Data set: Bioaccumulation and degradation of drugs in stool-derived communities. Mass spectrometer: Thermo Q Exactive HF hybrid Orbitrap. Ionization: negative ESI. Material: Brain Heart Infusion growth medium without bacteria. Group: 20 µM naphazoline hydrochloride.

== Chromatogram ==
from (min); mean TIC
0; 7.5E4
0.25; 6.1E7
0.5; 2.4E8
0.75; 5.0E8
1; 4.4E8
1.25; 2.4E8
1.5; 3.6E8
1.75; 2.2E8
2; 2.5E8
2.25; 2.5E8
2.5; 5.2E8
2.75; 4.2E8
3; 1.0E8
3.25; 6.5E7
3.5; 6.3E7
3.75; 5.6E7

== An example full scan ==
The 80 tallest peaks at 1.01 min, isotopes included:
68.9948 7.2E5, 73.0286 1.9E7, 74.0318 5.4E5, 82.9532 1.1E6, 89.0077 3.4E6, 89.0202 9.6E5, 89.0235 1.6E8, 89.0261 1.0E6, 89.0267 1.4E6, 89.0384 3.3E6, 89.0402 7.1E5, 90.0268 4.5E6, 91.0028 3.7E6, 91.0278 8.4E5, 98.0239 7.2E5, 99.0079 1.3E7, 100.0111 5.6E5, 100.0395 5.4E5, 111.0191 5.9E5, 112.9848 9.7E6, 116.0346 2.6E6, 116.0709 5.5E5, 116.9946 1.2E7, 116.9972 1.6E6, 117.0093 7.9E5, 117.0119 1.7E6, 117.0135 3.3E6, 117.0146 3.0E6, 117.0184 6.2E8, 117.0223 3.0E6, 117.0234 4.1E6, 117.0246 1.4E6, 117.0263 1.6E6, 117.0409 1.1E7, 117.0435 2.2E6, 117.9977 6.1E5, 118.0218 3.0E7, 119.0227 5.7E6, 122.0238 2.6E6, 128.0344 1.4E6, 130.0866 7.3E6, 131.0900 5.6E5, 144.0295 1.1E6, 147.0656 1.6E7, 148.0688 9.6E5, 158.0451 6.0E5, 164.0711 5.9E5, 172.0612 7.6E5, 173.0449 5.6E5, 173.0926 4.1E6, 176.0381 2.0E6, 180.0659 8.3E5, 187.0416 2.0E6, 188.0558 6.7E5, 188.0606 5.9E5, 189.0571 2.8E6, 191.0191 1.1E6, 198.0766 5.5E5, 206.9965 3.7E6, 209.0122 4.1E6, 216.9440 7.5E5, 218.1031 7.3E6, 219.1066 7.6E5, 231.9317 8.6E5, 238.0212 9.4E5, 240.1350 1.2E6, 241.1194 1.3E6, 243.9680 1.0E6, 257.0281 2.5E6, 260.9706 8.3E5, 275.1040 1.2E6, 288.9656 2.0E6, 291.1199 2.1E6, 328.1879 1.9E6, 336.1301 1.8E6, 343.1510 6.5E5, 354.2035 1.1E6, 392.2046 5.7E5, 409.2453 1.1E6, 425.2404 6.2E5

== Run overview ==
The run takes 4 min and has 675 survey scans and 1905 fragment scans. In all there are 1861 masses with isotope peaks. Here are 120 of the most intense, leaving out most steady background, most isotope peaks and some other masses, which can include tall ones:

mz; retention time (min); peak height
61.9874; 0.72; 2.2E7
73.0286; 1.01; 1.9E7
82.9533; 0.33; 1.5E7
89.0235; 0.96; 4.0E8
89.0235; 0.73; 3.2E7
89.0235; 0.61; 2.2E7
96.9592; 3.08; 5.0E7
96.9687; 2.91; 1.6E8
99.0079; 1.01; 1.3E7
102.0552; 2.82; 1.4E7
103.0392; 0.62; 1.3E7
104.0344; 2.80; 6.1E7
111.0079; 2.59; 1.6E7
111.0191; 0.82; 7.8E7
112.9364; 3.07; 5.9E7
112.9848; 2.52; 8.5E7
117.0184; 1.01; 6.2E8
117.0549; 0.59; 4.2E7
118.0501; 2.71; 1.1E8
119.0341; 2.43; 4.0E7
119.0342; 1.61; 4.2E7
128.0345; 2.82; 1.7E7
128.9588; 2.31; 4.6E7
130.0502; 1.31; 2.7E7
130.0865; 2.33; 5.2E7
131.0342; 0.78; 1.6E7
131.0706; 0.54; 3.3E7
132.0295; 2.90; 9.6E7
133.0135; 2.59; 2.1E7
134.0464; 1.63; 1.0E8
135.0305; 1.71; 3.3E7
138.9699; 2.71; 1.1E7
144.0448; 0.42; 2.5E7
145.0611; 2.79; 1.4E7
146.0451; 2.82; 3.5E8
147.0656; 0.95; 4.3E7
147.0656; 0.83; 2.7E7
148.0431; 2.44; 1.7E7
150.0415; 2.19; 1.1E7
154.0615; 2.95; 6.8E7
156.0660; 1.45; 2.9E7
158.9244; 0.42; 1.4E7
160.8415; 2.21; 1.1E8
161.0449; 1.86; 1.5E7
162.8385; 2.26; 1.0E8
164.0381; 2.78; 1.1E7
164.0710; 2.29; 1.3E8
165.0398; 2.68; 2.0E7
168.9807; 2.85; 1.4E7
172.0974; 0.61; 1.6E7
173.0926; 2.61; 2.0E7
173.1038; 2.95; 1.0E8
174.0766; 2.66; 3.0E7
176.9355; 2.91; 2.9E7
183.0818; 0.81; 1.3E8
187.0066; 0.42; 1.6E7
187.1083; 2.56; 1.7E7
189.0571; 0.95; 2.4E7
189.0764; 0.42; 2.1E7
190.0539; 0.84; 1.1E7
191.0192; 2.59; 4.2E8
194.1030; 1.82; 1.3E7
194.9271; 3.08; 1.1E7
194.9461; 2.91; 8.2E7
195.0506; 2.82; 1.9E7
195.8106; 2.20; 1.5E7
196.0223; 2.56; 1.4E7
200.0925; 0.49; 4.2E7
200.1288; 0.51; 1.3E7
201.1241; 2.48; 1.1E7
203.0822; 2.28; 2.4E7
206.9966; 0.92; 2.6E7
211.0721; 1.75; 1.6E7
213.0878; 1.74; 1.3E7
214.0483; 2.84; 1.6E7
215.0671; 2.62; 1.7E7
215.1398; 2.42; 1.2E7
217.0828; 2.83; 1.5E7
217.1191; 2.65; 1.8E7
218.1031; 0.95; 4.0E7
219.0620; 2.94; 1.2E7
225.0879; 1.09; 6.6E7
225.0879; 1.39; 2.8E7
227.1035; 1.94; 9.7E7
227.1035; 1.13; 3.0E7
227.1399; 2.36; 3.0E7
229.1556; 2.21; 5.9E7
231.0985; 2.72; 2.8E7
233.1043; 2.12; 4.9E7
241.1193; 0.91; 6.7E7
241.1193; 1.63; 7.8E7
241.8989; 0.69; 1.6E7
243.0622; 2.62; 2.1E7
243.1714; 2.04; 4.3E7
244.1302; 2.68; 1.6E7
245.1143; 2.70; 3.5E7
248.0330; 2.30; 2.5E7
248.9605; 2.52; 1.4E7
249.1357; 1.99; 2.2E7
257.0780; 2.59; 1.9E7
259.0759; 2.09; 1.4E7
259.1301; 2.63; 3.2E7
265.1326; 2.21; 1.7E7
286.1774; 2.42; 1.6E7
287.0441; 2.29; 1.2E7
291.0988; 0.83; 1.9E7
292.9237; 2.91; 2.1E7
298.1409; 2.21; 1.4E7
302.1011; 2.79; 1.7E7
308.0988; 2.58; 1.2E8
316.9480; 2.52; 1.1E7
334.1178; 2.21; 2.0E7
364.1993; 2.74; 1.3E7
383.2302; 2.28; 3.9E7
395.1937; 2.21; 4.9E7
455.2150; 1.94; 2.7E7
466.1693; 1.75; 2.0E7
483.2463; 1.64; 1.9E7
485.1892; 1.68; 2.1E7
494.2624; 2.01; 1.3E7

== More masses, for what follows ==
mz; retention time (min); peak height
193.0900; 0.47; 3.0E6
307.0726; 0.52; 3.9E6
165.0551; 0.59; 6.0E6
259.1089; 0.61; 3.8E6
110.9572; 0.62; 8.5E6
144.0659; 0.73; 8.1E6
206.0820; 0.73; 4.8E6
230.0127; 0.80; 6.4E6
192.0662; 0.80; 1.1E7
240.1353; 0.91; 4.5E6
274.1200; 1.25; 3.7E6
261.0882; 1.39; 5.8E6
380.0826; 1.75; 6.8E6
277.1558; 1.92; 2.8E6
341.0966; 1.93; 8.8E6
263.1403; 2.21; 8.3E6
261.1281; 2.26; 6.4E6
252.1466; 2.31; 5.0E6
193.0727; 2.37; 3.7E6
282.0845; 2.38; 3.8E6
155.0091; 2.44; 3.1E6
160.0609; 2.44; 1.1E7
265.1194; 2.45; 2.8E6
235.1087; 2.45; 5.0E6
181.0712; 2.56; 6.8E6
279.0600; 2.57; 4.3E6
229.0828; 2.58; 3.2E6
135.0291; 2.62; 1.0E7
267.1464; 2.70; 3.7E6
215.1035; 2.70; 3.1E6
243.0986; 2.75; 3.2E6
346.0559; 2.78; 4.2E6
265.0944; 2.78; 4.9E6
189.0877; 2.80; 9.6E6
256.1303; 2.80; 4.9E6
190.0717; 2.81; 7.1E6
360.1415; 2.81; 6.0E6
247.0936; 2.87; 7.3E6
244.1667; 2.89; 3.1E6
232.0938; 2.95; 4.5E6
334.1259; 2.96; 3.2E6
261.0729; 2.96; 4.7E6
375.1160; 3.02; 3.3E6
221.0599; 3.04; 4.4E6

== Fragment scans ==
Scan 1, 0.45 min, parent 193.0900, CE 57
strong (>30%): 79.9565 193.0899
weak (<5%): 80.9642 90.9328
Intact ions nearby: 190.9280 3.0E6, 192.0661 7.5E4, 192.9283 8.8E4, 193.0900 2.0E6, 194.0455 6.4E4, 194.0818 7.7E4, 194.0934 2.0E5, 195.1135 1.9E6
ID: Tentatively octane-1-sulfonic acid, CCCCCCCCS(=O)(=O)O (C8H18O3S, [M-H]-).
Structure candidates for C8H18O3S [M-H]-, most likely first: octane-1-sulfonic acid, CCCCCCCCS(=O)(=O)O (0.66) | not listed (0.34)

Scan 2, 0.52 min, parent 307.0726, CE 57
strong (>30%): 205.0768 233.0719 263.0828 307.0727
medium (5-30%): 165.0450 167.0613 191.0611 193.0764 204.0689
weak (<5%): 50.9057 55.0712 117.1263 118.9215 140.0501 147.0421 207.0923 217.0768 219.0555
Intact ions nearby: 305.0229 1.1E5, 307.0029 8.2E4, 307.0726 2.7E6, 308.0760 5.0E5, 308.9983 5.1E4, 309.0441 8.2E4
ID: Likely Flazin, O=C(O)c1cc2c([nH]c3ccccc32)c(-c2ccc(CO)o2)n1 (C17H12N2O4, [M-H]-). Likely class: Harmala alkaloids.
Structure candidates for C17H12N2O4 [M-H]-, most likely first: Flazin, O=C(O)c1cc2c([nH]c3ccccc32)c(-c2ccc(CO)o2)n1 (0.75) | not listed (0.25)
Annotated peaks: 140.0501 = C10H6N- (C7H5NO4 lost) | 167.0613 = C11H7N2- (C6H4O4 lost) | 191.0611 = C13H7N2- (C4H4O4 lost) | 193.0764 = C13H9N2- (C4H2O4 lost) | 205.0768 = C14H9N2- (C3H2O4 lost) | 233.0719 = C15H9N2O- (C2H2O3 lost) | 263.0828 = C16H11N2O2- (CO2 lost) | 307.0727 = C17H11N2O4- precursor

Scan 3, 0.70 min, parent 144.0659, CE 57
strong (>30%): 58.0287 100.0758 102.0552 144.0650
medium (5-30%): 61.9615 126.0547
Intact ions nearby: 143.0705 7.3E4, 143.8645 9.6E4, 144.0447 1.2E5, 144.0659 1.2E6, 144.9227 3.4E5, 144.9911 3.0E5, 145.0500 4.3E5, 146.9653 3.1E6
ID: Likely 4-acetamidobutanoate, CC(=O)NCCCC(=O)O (C6H11NO3, [M-H]-). Likely class: Carboxylic acids and derivatives.
Structure candidates for C6H11NO3 [M-H]-, most likely first: 4-acetamidobutanoate, CC(=O)NCCCC(=O)O (0.89) | not listed (0.11)
Annotated peaks: 58.0287 = C2H4NO- (C4H6O2 lost) | 100.0758 = C5H10NO- (CO2 lost) | 102.0552 = C4H8NO2- (C2H2O lost) | 126.0547 = C6H8NO2- (H2O lost) | 144.0650 = C6H10NO3- precursor

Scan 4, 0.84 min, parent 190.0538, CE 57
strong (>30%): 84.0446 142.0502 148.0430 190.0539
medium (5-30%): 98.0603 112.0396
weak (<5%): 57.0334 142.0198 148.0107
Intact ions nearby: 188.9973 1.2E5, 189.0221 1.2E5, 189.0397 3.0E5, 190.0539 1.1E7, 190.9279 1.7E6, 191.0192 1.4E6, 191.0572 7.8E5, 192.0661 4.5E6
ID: C7H13NO3S, seen as [M-H]-. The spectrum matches N-acetyl-dl-methionine, CSCCC(N=C(C)O)C(=O)O (MSI level 2).
Annotated peaks: 57.0334 = C3H5O- (C4H7NO2S lost) | 84.0446 = C4H6NO- (C3H6O2S lost) | 98.0603 = C5H8NO- (C2H4O2S lost) | 112.0396 = C5H6NO2- (C2H6OS lost) | 142.0502 = C6H8NO3- (CH4S lost) | 148.0430 = C5H10NO2S- (C2H2O lost) | 190.0539 = C7H12NO3S- precursor

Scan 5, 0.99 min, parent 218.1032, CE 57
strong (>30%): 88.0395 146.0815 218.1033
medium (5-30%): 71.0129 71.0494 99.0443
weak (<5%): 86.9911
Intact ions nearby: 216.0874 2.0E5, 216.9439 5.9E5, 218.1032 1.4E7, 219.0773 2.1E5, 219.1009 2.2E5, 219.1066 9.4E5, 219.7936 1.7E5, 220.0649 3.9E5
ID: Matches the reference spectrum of pantothenic acid. Formula C9H17NO5, ion [M-H]-, structure CC(C)(CO)C(O)C(=O)NCCC(=O)O. A positional isomer or stereoisomer could give the same spectrum. Compound class: Organic oxygen compounds / Organooxygen compounds.
Annotated peaks: 71.0129 = C3H3O2- (C6H13NO3 lost) | 71.0494 = C4H7O- (C5H9NO4 lost) | 88.0395 = C3H6NO2- (C6H10O3 lost) | 99.0443 = C5H7O2- (C4H9NO3 lost) | 146.0815 = C6H12NO3- (C3H4O2 lost) | 218.1033 = C9H16NO5- precursor

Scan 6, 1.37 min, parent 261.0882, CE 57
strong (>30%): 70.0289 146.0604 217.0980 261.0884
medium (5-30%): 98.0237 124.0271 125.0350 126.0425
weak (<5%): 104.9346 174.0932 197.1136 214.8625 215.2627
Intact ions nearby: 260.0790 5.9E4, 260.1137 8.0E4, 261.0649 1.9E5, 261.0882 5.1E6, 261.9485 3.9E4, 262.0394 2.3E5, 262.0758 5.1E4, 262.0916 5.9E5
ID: Tentatively O=C(O)CC1NC(=O)C(Cc2ccccc2)NC1=O or a related isomer (C13H14N2O4, [M-H]-).
Annotated peaks: 70.0289 = C3H4NO- (C10H9NO3 lost) | 98.0237 = C4H4NO2- (C9H9NO2 lost) | 125.0350 = C5H5N2O2- (C8H8O2 lost) | 146.0604 = C9H8NO- (C4H5NO3 lost) | 217.0980 = C12H13N2O2- (CO2 lost) | 261.0884 = C13H13N2O4- precursor

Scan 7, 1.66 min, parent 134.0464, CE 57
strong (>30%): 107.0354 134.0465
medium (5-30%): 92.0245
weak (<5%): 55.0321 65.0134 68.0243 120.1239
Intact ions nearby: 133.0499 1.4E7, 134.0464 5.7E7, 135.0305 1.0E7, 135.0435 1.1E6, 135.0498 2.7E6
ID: Tentatively Adenine, Nc1nc[nH]c2ncnc1-2 (C5H5N5, [M-H]-). A better scan would help confirm this.
Structure candidates for C5H5N5 [M-H]-, most likely first: Adenine, Nc1nc[nH]c2ncnc1-2 (0.61) | not listed (0.39)
Annotated peaks: 65.0134 = C3HN2- (C2H3N3 lost) | 92.0245 = C4H2N3- (CH2N2 lost) | 107.0354 = C4H3N4- (HCN lost) | 134.0465 = C5H4N5- precursor

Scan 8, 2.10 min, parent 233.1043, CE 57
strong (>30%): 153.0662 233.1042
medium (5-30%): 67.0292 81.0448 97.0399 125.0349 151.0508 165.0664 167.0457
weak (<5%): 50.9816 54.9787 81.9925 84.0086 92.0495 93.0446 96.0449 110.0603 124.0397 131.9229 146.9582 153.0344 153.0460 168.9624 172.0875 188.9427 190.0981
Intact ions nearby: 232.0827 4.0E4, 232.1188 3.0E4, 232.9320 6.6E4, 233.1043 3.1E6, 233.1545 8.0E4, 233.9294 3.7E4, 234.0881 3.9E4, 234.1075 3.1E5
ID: Tentative: Cyclo(his-pro) (C11H14N4O2, [M-H]-), O=C1NC(Cc2cnc[nH]2)C(=O)N2CCCC12, or a close isomer. Class: Organic acids and derivatives > Carboxylic acids and derivatives.
Annotated peaks: 67.0292 = C3H3N2- (C8H10N2O2 lost) | 81.0448 = C4H5N2- (C7H8N2O2 lost) | 84.0086 = C3H2NO2- (C8H11N3 lost) | 97.0399 = C4H5N2O- (C7H8N2O lost) | 125.0349 = C5H5N2O2- (C6H8N2 lost) | 151.0508 = C7H7N2O2- (C4H6N2 lost) | 153.0662 = C7H9N2O2- (C4H4N2 lost) | 165.0664 = C8H9N2O2- (C3H4N2 lost) | 190.0981 = C10H12N3O- (HNCO lost) | 233.1042 = C11H13N4O2- precursor

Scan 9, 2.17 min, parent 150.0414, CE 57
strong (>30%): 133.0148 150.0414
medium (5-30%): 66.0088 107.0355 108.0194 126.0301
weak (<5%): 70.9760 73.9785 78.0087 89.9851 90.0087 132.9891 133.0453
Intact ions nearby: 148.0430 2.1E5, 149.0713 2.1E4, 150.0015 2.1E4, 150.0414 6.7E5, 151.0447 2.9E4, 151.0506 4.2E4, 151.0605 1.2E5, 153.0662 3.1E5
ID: [M-H]- of guanine (C5H5N5O); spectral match. n1c[nH]c2[nH]c(=N)nc(O)c12 Stereochemistry is not determined.
Annotated peaks: 78.0087 = C3N3- (C2H4N2O lost) | 90.0087 = C4N3- (CH4N2O lost) | 107.0355 = C4H3N4- (HNCO lost) | 108.0194 = C4H2N3O- (CH2N2 lost) | 150.0414 = C5H4N5O- precursor

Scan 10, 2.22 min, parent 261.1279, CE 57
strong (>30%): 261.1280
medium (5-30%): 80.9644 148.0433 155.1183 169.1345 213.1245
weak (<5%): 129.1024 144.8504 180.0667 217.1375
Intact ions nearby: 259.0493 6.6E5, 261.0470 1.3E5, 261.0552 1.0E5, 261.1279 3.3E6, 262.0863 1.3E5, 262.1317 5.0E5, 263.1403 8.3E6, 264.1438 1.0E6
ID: Tentatively Leu-met, CSCCC(NC(=O)C(N)CC(C)C)C(=O)O or a related isomer (C11H22N2O3S, [M-H]-). Likely class: Carboxylic acids and derivatives.
Structure candidates for C11H22N2O3S [M-H]-, most likely first: H-Ile-Met-OH, CCC(C)C(N)C(=O)NC(CCSC)C(=O)O (0.18) | Leu-met, CSCCC(NC(=O)C(N)CC(C)C)C(=O)O (0.18) | not listed (0.64)
Annotated peaks: 80.9644 = HO3S- (C11H20N2 lost) | 129.1024 = C6H13N2O- (C5H8O2S lost) | 148.0433 = C5H10NO2S- (C6H11NO lost) | 155.1183 = C8H15N2O- (C3H6O2S lost) | 169.1345 = C9H17N2O- (C2H4O2S lost) | 213.1245 = C10H17N2O3- (CH4S lost) | 217.1375 = C10H21N2OS- (CO2 lost) | 261.1280 = C11H21N2O3S- precursor

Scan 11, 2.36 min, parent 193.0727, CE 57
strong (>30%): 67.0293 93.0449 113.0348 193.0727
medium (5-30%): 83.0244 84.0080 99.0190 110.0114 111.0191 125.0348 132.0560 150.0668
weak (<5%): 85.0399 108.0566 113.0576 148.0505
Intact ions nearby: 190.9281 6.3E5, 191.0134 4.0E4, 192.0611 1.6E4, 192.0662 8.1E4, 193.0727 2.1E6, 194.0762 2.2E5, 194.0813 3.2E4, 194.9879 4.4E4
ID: Tentatively Cyclo(-Gly-His), O=C1CNC(=O)C(Cc2cnc[nH]2)N1 or a related isomer (C8H10N4O2, [M-H]-). Likely class: Carboxylic acids and derivatives.
Annotated peaks: 67.0293 = C3H3N2- (C5H6N2O2 lost) | 83.0244 = C3H3N2O- (C5H6N2O lost) | 84.0080 = C3H2NO2- (C5H7N3 lost) | 93.0449 = C5H5N2- (C3H4N2O2 lost) | 99.0190 = C3H3N2O2- (C5H6N2 lost) | 111.0191 = C4H3N2O2- (C4H6N2 lost) | 113.0348 = C4H5N2O2- (C4H4N2 lost) | 125.0348 = C5H5N2O2- (C3H4N2 lost) | 132.0560 = C7H6N3- (CH3NO2 lost) | 150.0668 = C7H8N3O- (HNCO lost) | 193.0727 = C8H9N4O2- precursor

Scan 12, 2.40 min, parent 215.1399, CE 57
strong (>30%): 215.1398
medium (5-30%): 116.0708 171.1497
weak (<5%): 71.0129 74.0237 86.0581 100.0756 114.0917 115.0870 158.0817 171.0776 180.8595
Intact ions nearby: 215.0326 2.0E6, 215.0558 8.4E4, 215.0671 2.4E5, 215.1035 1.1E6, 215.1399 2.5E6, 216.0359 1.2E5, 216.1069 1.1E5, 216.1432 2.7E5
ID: Tentatively Valylvaline, CC(C)C(N)C(=O)NC(C(=O)O)C(C)C or a related isomer (C10H20N2O3, [M-H]-). Likely class: Carboxylic acids and derivatives. The spectrum may be mixed.
Annotated peaks: 71.0129 = C3H3O2- (C7H16N2O lost) | 74.0237 = C2H4NO2- (C8H15NO lost) | 100.0756 = C5H10NO- (C5H9NO2 lost) | 114.0917 = C6H12NO- (C4H7NO2 lost) | 115.0870 = C5H11N2O- (C5H8O2 lost) | 116.0708 = C5H10NO2- (C5H9NO lost) | 158.0817 = C7H12NO3- (C3H7N lost) | 171.0776 = C7H11N2O3- (C3H8 lost) | 171.1497 = C9H19N2O- (CO2 lost) | 215.1398 = C10H19N2O3- precursor

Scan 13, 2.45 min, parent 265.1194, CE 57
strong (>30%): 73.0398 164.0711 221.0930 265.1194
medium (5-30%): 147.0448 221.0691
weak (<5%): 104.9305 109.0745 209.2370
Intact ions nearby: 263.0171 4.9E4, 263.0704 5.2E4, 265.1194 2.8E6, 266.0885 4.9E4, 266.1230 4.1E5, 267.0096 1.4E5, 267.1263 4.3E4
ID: H-Thr-Phe-OH, CC(O)C(N)C(=O)NC(Cc1ccccc1)C(=O)O or a close isomer (C13H18N2O4, [M-H]-). Likely class: Carboxylic acids and derivatives.
Annotated peaks: 73.0398 = C2H5N2O- (C11H12O3 lost) | 147.0448 = C9H7O2- (C4H10N2O2 lost) | 164.0711 = C9H10NO2- (C4H7NO2 lost) | 221.0930 = C11H13N2O3- (C2H4O lost) | 265.1194 = C13H17N2O4- precursor

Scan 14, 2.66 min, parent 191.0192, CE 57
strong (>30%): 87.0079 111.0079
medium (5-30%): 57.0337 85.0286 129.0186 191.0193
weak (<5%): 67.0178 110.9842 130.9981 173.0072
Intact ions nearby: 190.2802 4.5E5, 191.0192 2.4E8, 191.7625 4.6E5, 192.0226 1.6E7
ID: [M-H]-, C6H8O7, C(C(=O)O)C(O)(CC(=O)O)C(=O)O, Citric acid [level 2]. Belongs to Organic acids and derivatives / Carboxylic acids and derivatives.
Annotated peaks: 57.0337 = C3H5O- (C3H2O6 lost) | 67.0178 = C4H3O- (C2H4O6 lost) | 85.0286 = C4H5O2- (C2H2O5 lost) | 87.0079 = C3H3O3- (C3H4O4 lost) | 111.0079 = C5H3O3- (CH4O4 lost) | 129.0186 = C5H5O4- (CH2O3 lost) | 130.9981 = C4H3O5- (C2H4O2 lost) | 173.0072 = C6H5O6- (H2O lost) | 191.0193 = C6H7O7- precursor

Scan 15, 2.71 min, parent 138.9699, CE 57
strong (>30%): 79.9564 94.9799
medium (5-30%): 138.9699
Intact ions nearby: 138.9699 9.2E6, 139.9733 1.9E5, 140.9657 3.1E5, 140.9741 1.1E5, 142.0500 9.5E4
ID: Likely Sulfoacetic acid, O=C(O)CS(=O)(=O)O (C2H4O5S, [M-H]-).
Structure candidates for C2H4O5S [M-H]-, most likely first: Sulfoacetic acid, O=C(O)CS(=O)(=O)O (0.80) | not listed (0.20)
Annotated peaks: 94.9799 = CH3O3S- (CO2 lost) | 138.9699 = C2H3O5S- precursor

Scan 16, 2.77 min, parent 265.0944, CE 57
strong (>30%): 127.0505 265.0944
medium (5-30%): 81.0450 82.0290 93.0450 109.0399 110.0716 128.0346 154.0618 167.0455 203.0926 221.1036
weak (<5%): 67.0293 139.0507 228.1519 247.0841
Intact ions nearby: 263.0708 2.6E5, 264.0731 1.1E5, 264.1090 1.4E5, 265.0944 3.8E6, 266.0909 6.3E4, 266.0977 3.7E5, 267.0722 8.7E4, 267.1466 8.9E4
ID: [M-H]- of C11H14N4O4; probably O=C1CCC(C(=O)NC(Cc2cnc[nH]2)C(=O)O)N1 or a near isomer. Likely class: Carboxylic acids and derivatives.
Annotated peaks: 67.0293 = C3H3N2- (C8H10N2O4 lost) | 81.0450 = C4H5N2- (C7H8N2O4 lost) | 82.0290 = C4H4NO- (C7H9N3O3 lost) | 93.0450 = C5H5N2- (C6H8N2O4 lost) | 109.0399 = C5H5N2O- (C6H8N2O3 lost) | 110.0716 = C5H8N3- (C6H5NO4 lost) | 127.0505 = C5H7N2O2- (C6H6N2O2 lost) | 128.0346 = C5H6NO3- (C6H7N3O lost) | 139.0507 = C6H7N2O2- (C5H6N2O2 lost) | 154.0618 = C6H8N3O2- (C5H5NO2 lost) | 167.0455 = C7H7N2O3- (C4H6N2O lost) | 203.0926 = C10H11N4O- (CH2O3 lost) | 221.1036 = C10H13N4O2- (CO2 lost) | 247.0841 = C11H11N4O3- (H2O lost) | 265.0944 = C11H13N4O4- precursor

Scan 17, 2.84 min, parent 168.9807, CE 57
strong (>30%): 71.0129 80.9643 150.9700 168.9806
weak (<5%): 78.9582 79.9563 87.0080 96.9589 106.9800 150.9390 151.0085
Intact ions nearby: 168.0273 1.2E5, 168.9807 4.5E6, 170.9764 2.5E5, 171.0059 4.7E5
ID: Likely 3-sulfolactic acid, O=C(O)C(O)CS(=O)(=O)O (C3H6O6S, [M-H]-).
Structure candidates for C3H6O6S [M-H]-, most likely first: 3-sulfolactic acid, O=C(O)C(O)CS(=O)(=O)O (0.77) | not listed (0.23)
Annotated peaks: 71.0129 = C3H3O2- (H2O4S lost) | 80.9643 = HO3S- (C3H4O3 lost) | 150.9700 = C3H3O5S- (H2O lost) | 168.9806 = C3H5O6S- precursor

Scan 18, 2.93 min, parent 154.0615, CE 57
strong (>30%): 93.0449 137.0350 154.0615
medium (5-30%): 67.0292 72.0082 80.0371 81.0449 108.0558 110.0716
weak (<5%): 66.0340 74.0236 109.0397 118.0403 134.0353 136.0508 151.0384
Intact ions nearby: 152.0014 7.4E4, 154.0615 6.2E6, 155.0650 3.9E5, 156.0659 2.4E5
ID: Neutral formula C6H9N3O2 ([M-H]-); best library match histidine, SMILES C(=O)(O)C(N)Cc1cnc[nH]1. No standard was run, so an isomer is possible.
Annotated peaks: 66.0340 = C4H4N- (C2H4N2O2 lost) | 67.0292 = C3H3N2- (C3H5NO2 lost) | 72.0082 = C2H2NO2- (C4H6N2 lost) | 74.0236 = C2H4NO2- glycinate | 81.0449 = C4H5N2- (C2H3NO2 lost) | 93.0449 = C5H5N2- (CH3NO2 lost) | 108.0558 = C5H6N3- (CH2O2 lost) | 109.0397 = C5H5N2O- (CH3NO lost) | 110.0716 = C5H8N3- (CO2 lost) | 118.0403 = C6H4N3- (2 H2O lost) | 136.0508 = C6H6N3O- (H2O lost) | 137.0350 = C6H5N2O2- (NH3 lost) | 154.0615 = C6H8N3O2- precursor

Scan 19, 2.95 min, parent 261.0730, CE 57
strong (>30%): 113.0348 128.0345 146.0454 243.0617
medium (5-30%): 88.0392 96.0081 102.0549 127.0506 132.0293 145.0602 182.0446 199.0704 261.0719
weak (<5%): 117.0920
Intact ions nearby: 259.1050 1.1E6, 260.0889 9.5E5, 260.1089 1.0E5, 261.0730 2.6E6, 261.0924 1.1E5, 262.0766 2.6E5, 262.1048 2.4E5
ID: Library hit: Asp-Glu; C9H14N2O7; [M-H]-; C(CCC(=O)O)(NC(=O)C(N)CC(=O)O)C(=O)O. A positional isomer or stereoisomer could give the same spectrum.
Annotated peaks: 96.0081 = C4H2NO2- (C5H11NO5 lost) | 102.0549 = C4H8NO2- (C5H5NO5 lost) | 113.0348 = C4H5N2O2- (C5H8O5 lost) | 128.0345 = C5H6NO3- (C4H7NO4 lost) | 146.0454 = C5H8NO4- (C4H5NO3 lost) | 182.0446 = C8H8NO4- (CH5NO3 lost) | 199.0704 = C8H11N2O4- (CH2O3 lost) | 243.0617 = C9H11N2O6- (H2O lost) | 261.0719 = C9H13N2O7- precursor

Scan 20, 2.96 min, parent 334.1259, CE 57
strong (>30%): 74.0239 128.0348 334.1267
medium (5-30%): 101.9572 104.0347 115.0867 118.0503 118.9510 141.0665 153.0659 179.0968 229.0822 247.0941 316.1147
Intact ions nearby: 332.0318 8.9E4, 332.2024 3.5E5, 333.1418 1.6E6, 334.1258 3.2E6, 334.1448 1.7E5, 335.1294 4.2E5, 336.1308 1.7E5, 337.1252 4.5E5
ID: Tentatively Thr-Glu-Ser, CC(O)C(N)C(=O)NC(CCC(=O)O)C(=O)NC(CO)C(=O)O or a related isomer (C12H21N3O8, [M-H]-). Likely class: Polypeptides.
Annotated peaks: 74.0239 = C2H4NO2- | 104.0347 = C3H6NO3- | 115.0867 = C5H11N2O- | 118.0503 = C4H8NO3- | 128.0348 = C5H6NO3- | 141.0665 = C6H9N2O2- (C6H11NO6 lost) | 153.0659 = C7H9N2O2- (C5H11NO6 lost) | 229.0822 = C9H13N2O5- (C3H7NO3 lost) | 316.1147 = C12H18N3O7- (H2O lost) | 334.1267 = C12H20N3O8- precursor

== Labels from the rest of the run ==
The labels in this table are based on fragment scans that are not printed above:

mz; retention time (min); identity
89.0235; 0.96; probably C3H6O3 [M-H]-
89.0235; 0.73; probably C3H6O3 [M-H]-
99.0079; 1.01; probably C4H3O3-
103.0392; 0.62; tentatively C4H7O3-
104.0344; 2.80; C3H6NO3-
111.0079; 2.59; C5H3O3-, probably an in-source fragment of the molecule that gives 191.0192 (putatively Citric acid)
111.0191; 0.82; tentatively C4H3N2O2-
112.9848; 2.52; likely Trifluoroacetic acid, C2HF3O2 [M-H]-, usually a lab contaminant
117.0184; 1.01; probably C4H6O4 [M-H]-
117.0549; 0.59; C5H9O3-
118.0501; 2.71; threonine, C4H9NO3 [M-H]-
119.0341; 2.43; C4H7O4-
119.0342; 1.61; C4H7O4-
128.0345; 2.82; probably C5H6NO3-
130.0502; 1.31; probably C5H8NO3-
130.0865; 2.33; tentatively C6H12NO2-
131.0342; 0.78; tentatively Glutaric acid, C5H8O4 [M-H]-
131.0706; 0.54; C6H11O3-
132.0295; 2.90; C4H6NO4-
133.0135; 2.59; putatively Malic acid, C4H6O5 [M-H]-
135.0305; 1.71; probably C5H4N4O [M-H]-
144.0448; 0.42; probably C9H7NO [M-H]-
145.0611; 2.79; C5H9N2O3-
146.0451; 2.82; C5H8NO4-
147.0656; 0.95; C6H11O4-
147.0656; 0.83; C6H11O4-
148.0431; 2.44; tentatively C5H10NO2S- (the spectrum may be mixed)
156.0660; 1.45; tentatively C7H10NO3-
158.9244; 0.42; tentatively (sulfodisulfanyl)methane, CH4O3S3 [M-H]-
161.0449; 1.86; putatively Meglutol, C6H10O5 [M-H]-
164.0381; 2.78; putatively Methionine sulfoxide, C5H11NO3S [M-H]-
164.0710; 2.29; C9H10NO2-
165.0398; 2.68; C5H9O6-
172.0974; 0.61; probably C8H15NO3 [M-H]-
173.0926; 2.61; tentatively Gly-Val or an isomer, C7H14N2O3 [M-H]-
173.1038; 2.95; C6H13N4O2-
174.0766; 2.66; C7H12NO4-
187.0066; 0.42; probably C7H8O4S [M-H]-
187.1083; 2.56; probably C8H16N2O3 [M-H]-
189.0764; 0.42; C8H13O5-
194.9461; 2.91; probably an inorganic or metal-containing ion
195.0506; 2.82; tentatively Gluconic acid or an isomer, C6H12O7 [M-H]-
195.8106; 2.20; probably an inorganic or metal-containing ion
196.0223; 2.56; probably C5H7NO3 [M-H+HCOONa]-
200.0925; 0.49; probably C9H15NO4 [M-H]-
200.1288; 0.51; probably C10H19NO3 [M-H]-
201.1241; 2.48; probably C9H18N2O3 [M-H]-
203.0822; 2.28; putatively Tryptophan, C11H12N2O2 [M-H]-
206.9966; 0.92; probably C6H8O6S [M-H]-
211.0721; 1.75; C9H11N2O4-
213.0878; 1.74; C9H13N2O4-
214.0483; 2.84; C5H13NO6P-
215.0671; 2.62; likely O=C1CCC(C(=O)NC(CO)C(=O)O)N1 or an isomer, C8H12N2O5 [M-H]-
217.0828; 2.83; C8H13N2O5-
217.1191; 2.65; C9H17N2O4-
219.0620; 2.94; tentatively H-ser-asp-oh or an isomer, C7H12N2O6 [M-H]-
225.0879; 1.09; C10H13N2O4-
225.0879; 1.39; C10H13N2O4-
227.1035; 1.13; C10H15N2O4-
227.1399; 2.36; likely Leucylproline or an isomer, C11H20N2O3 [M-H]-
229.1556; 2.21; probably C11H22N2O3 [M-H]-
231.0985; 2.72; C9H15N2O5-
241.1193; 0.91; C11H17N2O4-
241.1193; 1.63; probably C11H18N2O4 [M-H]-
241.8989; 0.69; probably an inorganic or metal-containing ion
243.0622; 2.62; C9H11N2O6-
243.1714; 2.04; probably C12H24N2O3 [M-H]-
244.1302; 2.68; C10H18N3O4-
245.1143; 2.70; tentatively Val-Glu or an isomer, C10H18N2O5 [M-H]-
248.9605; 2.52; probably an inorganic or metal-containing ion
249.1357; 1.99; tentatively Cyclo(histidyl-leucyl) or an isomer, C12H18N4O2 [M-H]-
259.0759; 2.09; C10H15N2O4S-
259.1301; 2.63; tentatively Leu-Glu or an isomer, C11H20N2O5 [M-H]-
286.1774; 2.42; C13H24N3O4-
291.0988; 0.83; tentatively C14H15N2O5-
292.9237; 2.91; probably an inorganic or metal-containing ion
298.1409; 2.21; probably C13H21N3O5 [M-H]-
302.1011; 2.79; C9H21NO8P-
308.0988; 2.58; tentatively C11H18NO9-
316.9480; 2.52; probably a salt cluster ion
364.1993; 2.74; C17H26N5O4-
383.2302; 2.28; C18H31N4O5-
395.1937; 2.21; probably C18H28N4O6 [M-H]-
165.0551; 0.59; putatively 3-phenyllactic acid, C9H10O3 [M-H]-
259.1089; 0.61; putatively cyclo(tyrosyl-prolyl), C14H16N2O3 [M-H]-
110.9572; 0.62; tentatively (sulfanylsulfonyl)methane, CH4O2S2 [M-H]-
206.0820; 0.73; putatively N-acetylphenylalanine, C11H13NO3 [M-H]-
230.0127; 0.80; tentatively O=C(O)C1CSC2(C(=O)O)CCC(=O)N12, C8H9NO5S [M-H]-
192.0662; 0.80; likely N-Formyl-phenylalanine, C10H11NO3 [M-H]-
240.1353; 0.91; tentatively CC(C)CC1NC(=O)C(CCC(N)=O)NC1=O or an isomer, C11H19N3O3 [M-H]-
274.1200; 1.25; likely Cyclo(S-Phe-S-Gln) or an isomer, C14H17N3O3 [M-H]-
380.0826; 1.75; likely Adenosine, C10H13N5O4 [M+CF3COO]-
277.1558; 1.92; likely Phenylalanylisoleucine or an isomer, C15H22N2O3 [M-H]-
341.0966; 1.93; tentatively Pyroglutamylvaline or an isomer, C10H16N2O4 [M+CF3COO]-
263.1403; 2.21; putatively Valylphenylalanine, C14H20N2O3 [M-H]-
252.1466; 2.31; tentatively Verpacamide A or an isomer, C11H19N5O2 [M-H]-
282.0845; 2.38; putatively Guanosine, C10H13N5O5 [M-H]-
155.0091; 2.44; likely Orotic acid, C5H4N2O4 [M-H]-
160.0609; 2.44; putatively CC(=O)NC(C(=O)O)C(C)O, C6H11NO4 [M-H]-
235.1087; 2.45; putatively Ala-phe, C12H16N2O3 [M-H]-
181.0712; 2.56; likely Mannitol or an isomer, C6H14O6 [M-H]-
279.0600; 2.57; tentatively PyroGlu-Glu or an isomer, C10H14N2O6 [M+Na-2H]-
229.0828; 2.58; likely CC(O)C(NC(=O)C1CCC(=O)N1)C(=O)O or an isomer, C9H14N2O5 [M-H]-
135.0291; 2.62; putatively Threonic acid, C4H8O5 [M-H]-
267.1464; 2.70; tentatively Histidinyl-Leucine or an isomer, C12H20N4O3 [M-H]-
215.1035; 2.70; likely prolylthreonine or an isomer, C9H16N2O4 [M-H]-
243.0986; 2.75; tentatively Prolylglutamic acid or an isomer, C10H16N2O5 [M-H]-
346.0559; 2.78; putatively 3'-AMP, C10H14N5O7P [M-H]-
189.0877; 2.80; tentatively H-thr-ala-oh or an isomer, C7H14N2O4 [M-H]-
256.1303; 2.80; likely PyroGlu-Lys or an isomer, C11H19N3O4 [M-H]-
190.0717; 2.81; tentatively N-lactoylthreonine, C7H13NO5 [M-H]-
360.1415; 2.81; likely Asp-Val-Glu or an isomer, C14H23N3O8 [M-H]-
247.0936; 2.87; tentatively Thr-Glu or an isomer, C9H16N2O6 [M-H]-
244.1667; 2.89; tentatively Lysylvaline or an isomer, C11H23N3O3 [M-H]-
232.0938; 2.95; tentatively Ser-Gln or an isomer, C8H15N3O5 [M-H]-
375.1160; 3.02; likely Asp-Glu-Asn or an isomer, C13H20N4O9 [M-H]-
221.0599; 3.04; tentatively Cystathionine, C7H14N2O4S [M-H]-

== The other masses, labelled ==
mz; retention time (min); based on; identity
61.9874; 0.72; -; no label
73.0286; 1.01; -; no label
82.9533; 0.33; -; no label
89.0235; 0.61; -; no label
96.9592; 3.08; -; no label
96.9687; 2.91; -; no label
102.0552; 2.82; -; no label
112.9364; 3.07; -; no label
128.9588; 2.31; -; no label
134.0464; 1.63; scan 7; tentatively Adenine, C5H5N5 [M-H]-
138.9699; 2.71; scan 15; likely Sulfoacetic acid, C2H4O5S [M-H]-
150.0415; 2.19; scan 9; putatively guanine, C5H5N5O [M-H]-
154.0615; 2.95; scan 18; putatively histidine, C6H9N3O2 [M-H]-
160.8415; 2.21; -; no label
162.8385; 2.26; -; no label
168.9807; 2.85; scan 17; likely 3-sulfolactic acid, C3H6O6S [M-H]-
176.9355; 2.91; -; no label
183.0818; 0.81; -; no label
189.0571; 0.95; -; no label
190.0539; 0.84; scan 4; putatively N-acetyl-dl-methionine, C7H13NO3S [M-H]-
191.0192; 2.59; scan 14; putatively Citric acid, C6H8O7 [M-H]-
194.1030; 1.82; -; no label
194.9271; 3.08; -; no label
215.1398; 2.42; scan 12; tentatively Valylvaline or an isomer, C10H20N2O3 [M-H]- (the spectrum may be mixed)
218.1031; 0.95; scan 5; putatively pantothenic acid, C9H17NO5 [M-H]-
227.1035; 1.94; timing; probably [M-H]- of the molecule that gives 341.0966 (tentatively Pyroglutamylvaline or an isomer)
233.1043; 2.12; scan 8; tentatively Cyclo(his-pro) or an isomer, C11H14N4O2 [M-H]-
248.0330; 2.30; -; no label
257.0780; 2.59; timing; probably [M-H]- of the molecule that gives 279.0600 (tentatively PyroGlu-Glu or an isomer)
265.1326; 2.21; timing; probably [M+Cl]- of the molecule that gives 229.1556 (C11H22N2O3)
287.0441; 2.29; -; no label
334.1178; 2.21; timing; probably [M+Cl]- of the molecule that gives 298.1409 (C13H21N3O5)
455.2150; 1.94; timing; probably [2M-H]- of the molecule that gives 341.0966 (tentatively Pyroglutamylvaline or an isomer)
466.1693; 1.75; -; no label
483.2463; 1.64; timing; probably [2M-H]- of the molecule that gives 241.1193 (C11H18N2O4)
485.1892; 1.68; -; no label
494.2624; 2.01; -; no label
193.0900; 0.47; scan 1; tentatively octane-1-sulfonic acid, C8H18O3S [M-H]-, usually a lab contaminant
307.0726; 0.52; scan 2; likely Flazin, C17H12N2O4 [M-H]-
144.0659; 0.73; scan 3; likely 4-acetamidobutanoate, C6H11NO3 [M-H]-
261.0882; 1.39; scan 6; tentatively O=C(O)CC1NC(=O)C(Cc2ccccc2)NC1=O or an isomer, C13H14N2O4 [M-H]-
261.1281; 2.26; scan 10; tentatively Leu-met or an isomer, C11H22N2O3S [M-H]-
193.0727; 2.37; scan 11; tentatively Cyclo(-Gly-His) or an isomer, C8H10N4O2 [M-H]-
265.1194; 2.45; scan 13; H-Thr-Phe-OH or an isomer, C13H18N2O4 [M-H]-
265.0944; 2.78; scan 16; likely O=C1CCC(C(=O)NC(Cc2cnc[nH]2)C(=O)O)N1 or an isomer, C11H14N4O4 [M-H]-
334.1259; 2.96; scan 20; tentatively Thr-Glu-Ser or an isomer, C12H21N3O8 [M-H]-
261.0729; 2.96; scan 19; putatively Asp-Glu, C9H14N2O7 [M-H]-

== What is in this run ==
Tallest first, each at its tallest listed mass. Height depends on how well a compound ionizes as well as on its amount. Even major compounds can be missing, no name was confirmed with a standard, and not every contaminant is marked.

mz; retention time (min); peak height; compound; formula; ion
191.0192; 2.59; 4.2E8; putatively Citric acid; C6H8O7; [M-H]-
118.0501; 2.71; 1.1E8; threonine; C4H9NO3; [M-H]-
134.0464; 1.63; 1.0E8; tentatively Adenine; C5H5N5; [M-H]-
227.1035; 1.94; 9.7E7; tentatively Pyroglutamylvaline or an isomer; C10H16N2O4; probably [M-H]-
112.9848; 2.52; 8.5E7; likely Trifluoroacetic acid, usually a lab contaminant; C2HF3O2; [M-H]-
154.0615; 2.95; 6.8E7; putatively histidine; C6H9N3O2; [M-H]-
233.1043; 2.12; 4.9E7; tentatively Cyclo(his-pro) or an isomer; C11H14N4O2; [M-H]-
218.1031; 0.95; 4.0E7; putatively pantothenic acid; C9H17NO5; [M-H]-
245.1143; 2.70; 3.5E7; tentatively Val-Glu or an isomer; C10H18N2O5; [M-H]-
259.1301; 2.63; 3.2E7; tentatively Leu-Glu or an isomer; C11H20N2O5; [M-H]-
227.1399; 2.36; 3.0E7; likely Leucylproline or an isomer; C11H20N2O3; [M-H]-
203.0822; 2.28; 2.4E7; putatively Tryptophan; C11H12N2O2; [M-H]-
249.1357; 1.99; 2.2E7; tentatively Cyclo(histidyl-leucyl) or an isomer; C12H18N4O2; [M-H]-
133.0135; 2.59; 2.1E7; putatively Malic acid; C4H6O5; [M-H]-
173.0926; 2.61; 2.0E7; tentatively Gly-Val or an isomer; C7H14N2O3; [M-H]-
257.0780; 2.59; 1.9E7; tentatively PyroGlu-Glu or an isomer; C10H14N2O6; probably [M-H]-
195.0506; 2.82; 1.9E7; tentatively Gluconic acid or an isomer; C6H12O7; [M-H]-
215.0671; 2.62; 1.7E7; likely O=C1CCC(C(=O)NC(CO)C(=O)O)N1 or an isomer; C8H12N2O5; [M-H]-
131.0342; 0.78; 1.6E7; tentatively Glutaric acid; C5H8O4; [M-H]-
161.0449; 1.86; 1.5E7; putatively Meglutol; C6H10O5; [M-H]-
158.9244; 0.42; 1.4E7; tentatively (sulfodisulfanyl)methane; CH4O3S3; [M-H]-
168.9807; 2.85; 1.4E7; likely 3-sulfolactic acid; C3H6O6S; [M-H]-
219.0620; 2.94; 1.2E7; tentatively H-ser-asp-oh or an isomer; C7H12N2O6; [M-H]-
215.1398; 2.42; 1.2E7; tentatively Valylvaline or an isomer (the spectrum may be mixed); C10H20N2O3; [M-H]-
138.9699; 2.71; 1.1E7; likely Sulfoacetic acid; C2H4O5S; [M-H]-
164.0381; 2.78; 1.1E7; putatively Methionine sulfoxide; C5H11NO3S; [M-H]-
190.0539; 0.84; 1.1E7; putatively N-acetyl-dl-methionine; C7H13NO3S; [M-H]-
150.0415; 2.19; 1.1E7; putatively guanine; C5H5N5O; [M-H]-
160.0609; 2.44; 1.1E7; putatively CC(=O)NC(C(=O)O)C(C)O; C6H11NO4; [M-H]-
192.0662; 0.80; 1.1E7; likely N-Formyl-phenylalanine; C10H11NO3; [M-H]-
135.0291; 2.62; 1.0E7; putatively Threonic acid; C4H8O5; [M-H]-
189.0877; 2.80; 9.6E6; tentatively H-thr-ala-oh or an isomer; C7H14N2O4; [M-H]-
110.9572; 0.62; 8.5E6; tentatively (sulfanylsulfonyl)methane; CH4O2S2; [M-H]-
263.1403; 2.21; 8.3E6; putatively Valylphenylalanine; C14H20N2O3; [M-H]-
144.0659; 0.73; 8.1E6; likely 4-acetamidobutanoate; C6H11NO3; [M-H]-
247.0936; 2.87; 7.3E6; tentatively Thr-Glu or an isomer; C9H16N2O6; [M-H]-
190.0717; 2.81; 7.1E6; tentatively N-lactoylthreonine; C7H13NO5; [M-H]-
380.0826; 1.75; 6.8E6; likely Adenosine; C10H13N5O4; [M+CF3COO]-
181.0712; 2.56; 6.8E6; likely Mannitol or an isomer; C6H14O6; [M-H]-
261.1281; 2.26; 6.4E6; tentatively Leu-met or an isomer; C11H22N2O3S; [M-H]-
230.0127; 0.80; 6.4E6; tentatively O=C(O)C1CSC2(C(=O)O)CCC(=O)N12; C8H9NO5S; [M-H]-
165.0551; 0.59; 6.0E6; putatively 3-phenyllactic acid; C9H10O3; [M-H]-
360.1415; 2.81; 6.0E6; likely Asp-Val-Glu or an isomer; C14H23N3O8; [M-H]-
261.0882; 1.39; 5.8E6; tentatively O=C(O)CC1NC(=O)C(Cc2ccccc2)NC1=O or an isomer; C13H14N2O4; [M-H]-
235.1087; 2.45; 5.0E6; putatively Ala-phe; C12H16N2O3; [M-H]-
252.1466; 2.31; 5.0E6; tentatively Verpacamide A or an isomer; C11H19N5O2; [M-H]-
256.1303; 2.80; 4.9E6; likely PyroGlu-Lys or an isomer; C11H19N3O4; [M-H]-
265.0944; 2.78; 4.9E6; likely O=C1CCC(C(=O)NC(Cc2cnc[nH]2)C(=O)O)N1 or an isomer; C11H14N4O4; [M-H]-
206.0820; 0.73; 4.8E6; putatively N-acetylphenylalanine; C11H13NO3; [M-H]-
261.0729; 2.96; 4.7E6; putatively Asp-Glu; C9H14N2O7; [M-H]-
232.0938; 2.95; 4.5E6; tentatively Ser-Gln or an isomer; C8H15N3O5; [M-H]-
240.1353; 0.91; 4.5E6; tentatively CC(C)CC1NC(=O)C(CCC(N)=O)NC1=O or an isomer; C11H19N3O3; [M-H]-
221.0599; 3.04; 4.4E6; tentatively Cystathionine; C7H14N2O4S; [M-H]-
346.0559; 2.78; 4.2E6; putatively 3'-AMP; C10H14N5O7P; [M-H]-
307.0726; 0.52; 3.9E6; likely Flazin; C17H12N2O4; [M-H]-
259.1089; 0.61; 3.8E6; putatively cyclo(tyrosyl-prolyl); C14H16N2O3; [M-H]-
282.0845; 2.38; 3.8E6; putatively Guanosine; C10H13N5O5; [M-H]-
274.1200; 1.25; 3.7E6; likely Cyclo(S-Phe-S-Gln) or an isomer; C14H17N3O3; [M-H]-
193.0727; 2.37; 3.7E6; tentatively Cyclo(-Gly-His) or an isomer; C8H10N4O2; [M-H]-
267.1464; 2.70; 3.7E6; tentatively Histidinyl-Leucine or an isomer; C12H20N4O3; [M-H]-
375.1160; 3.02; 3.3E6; likely Asp-Glu-Asn or an isomer; C13H20N4O9; [M-H]-
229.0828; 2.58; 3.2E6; likely CC(O)C(NC(=O)C1CCC(=O)N1)C(=O)O or an isomer; C9H14N2O5; [M-H]-
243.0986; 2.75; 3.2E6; tentatively Prolylglutamic acid or an isomer; C10H16N2O5; [M-H]-
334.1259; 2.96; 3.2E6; tentatively Thr-Glu-Ser or an isomer; C12H21N3O8; [M-H]-
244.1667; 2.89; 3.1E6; tentatively Lysylvaline or an isomer; C11H23N3O3; [M-H]-
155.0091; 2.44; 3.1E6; likely Orotic acid; C5H4N2O4; [M-H]-
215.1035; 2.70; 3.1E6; likely prolylthreonine or an isomer; C9H16N2O4; [M-H]-
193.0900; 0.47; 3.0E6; tentatively octane-1-sulfonic acid, usually a lab contaminant; C8H18O3S; [M-H]-
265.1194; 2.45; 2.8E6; H-Thr-Phe-OH or an isomer; C13H18N2O4; [M-H]-
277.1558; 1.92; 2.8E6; likely Phenylalanylisoleucine or an isomer; C15H22N2O3; [M-H]-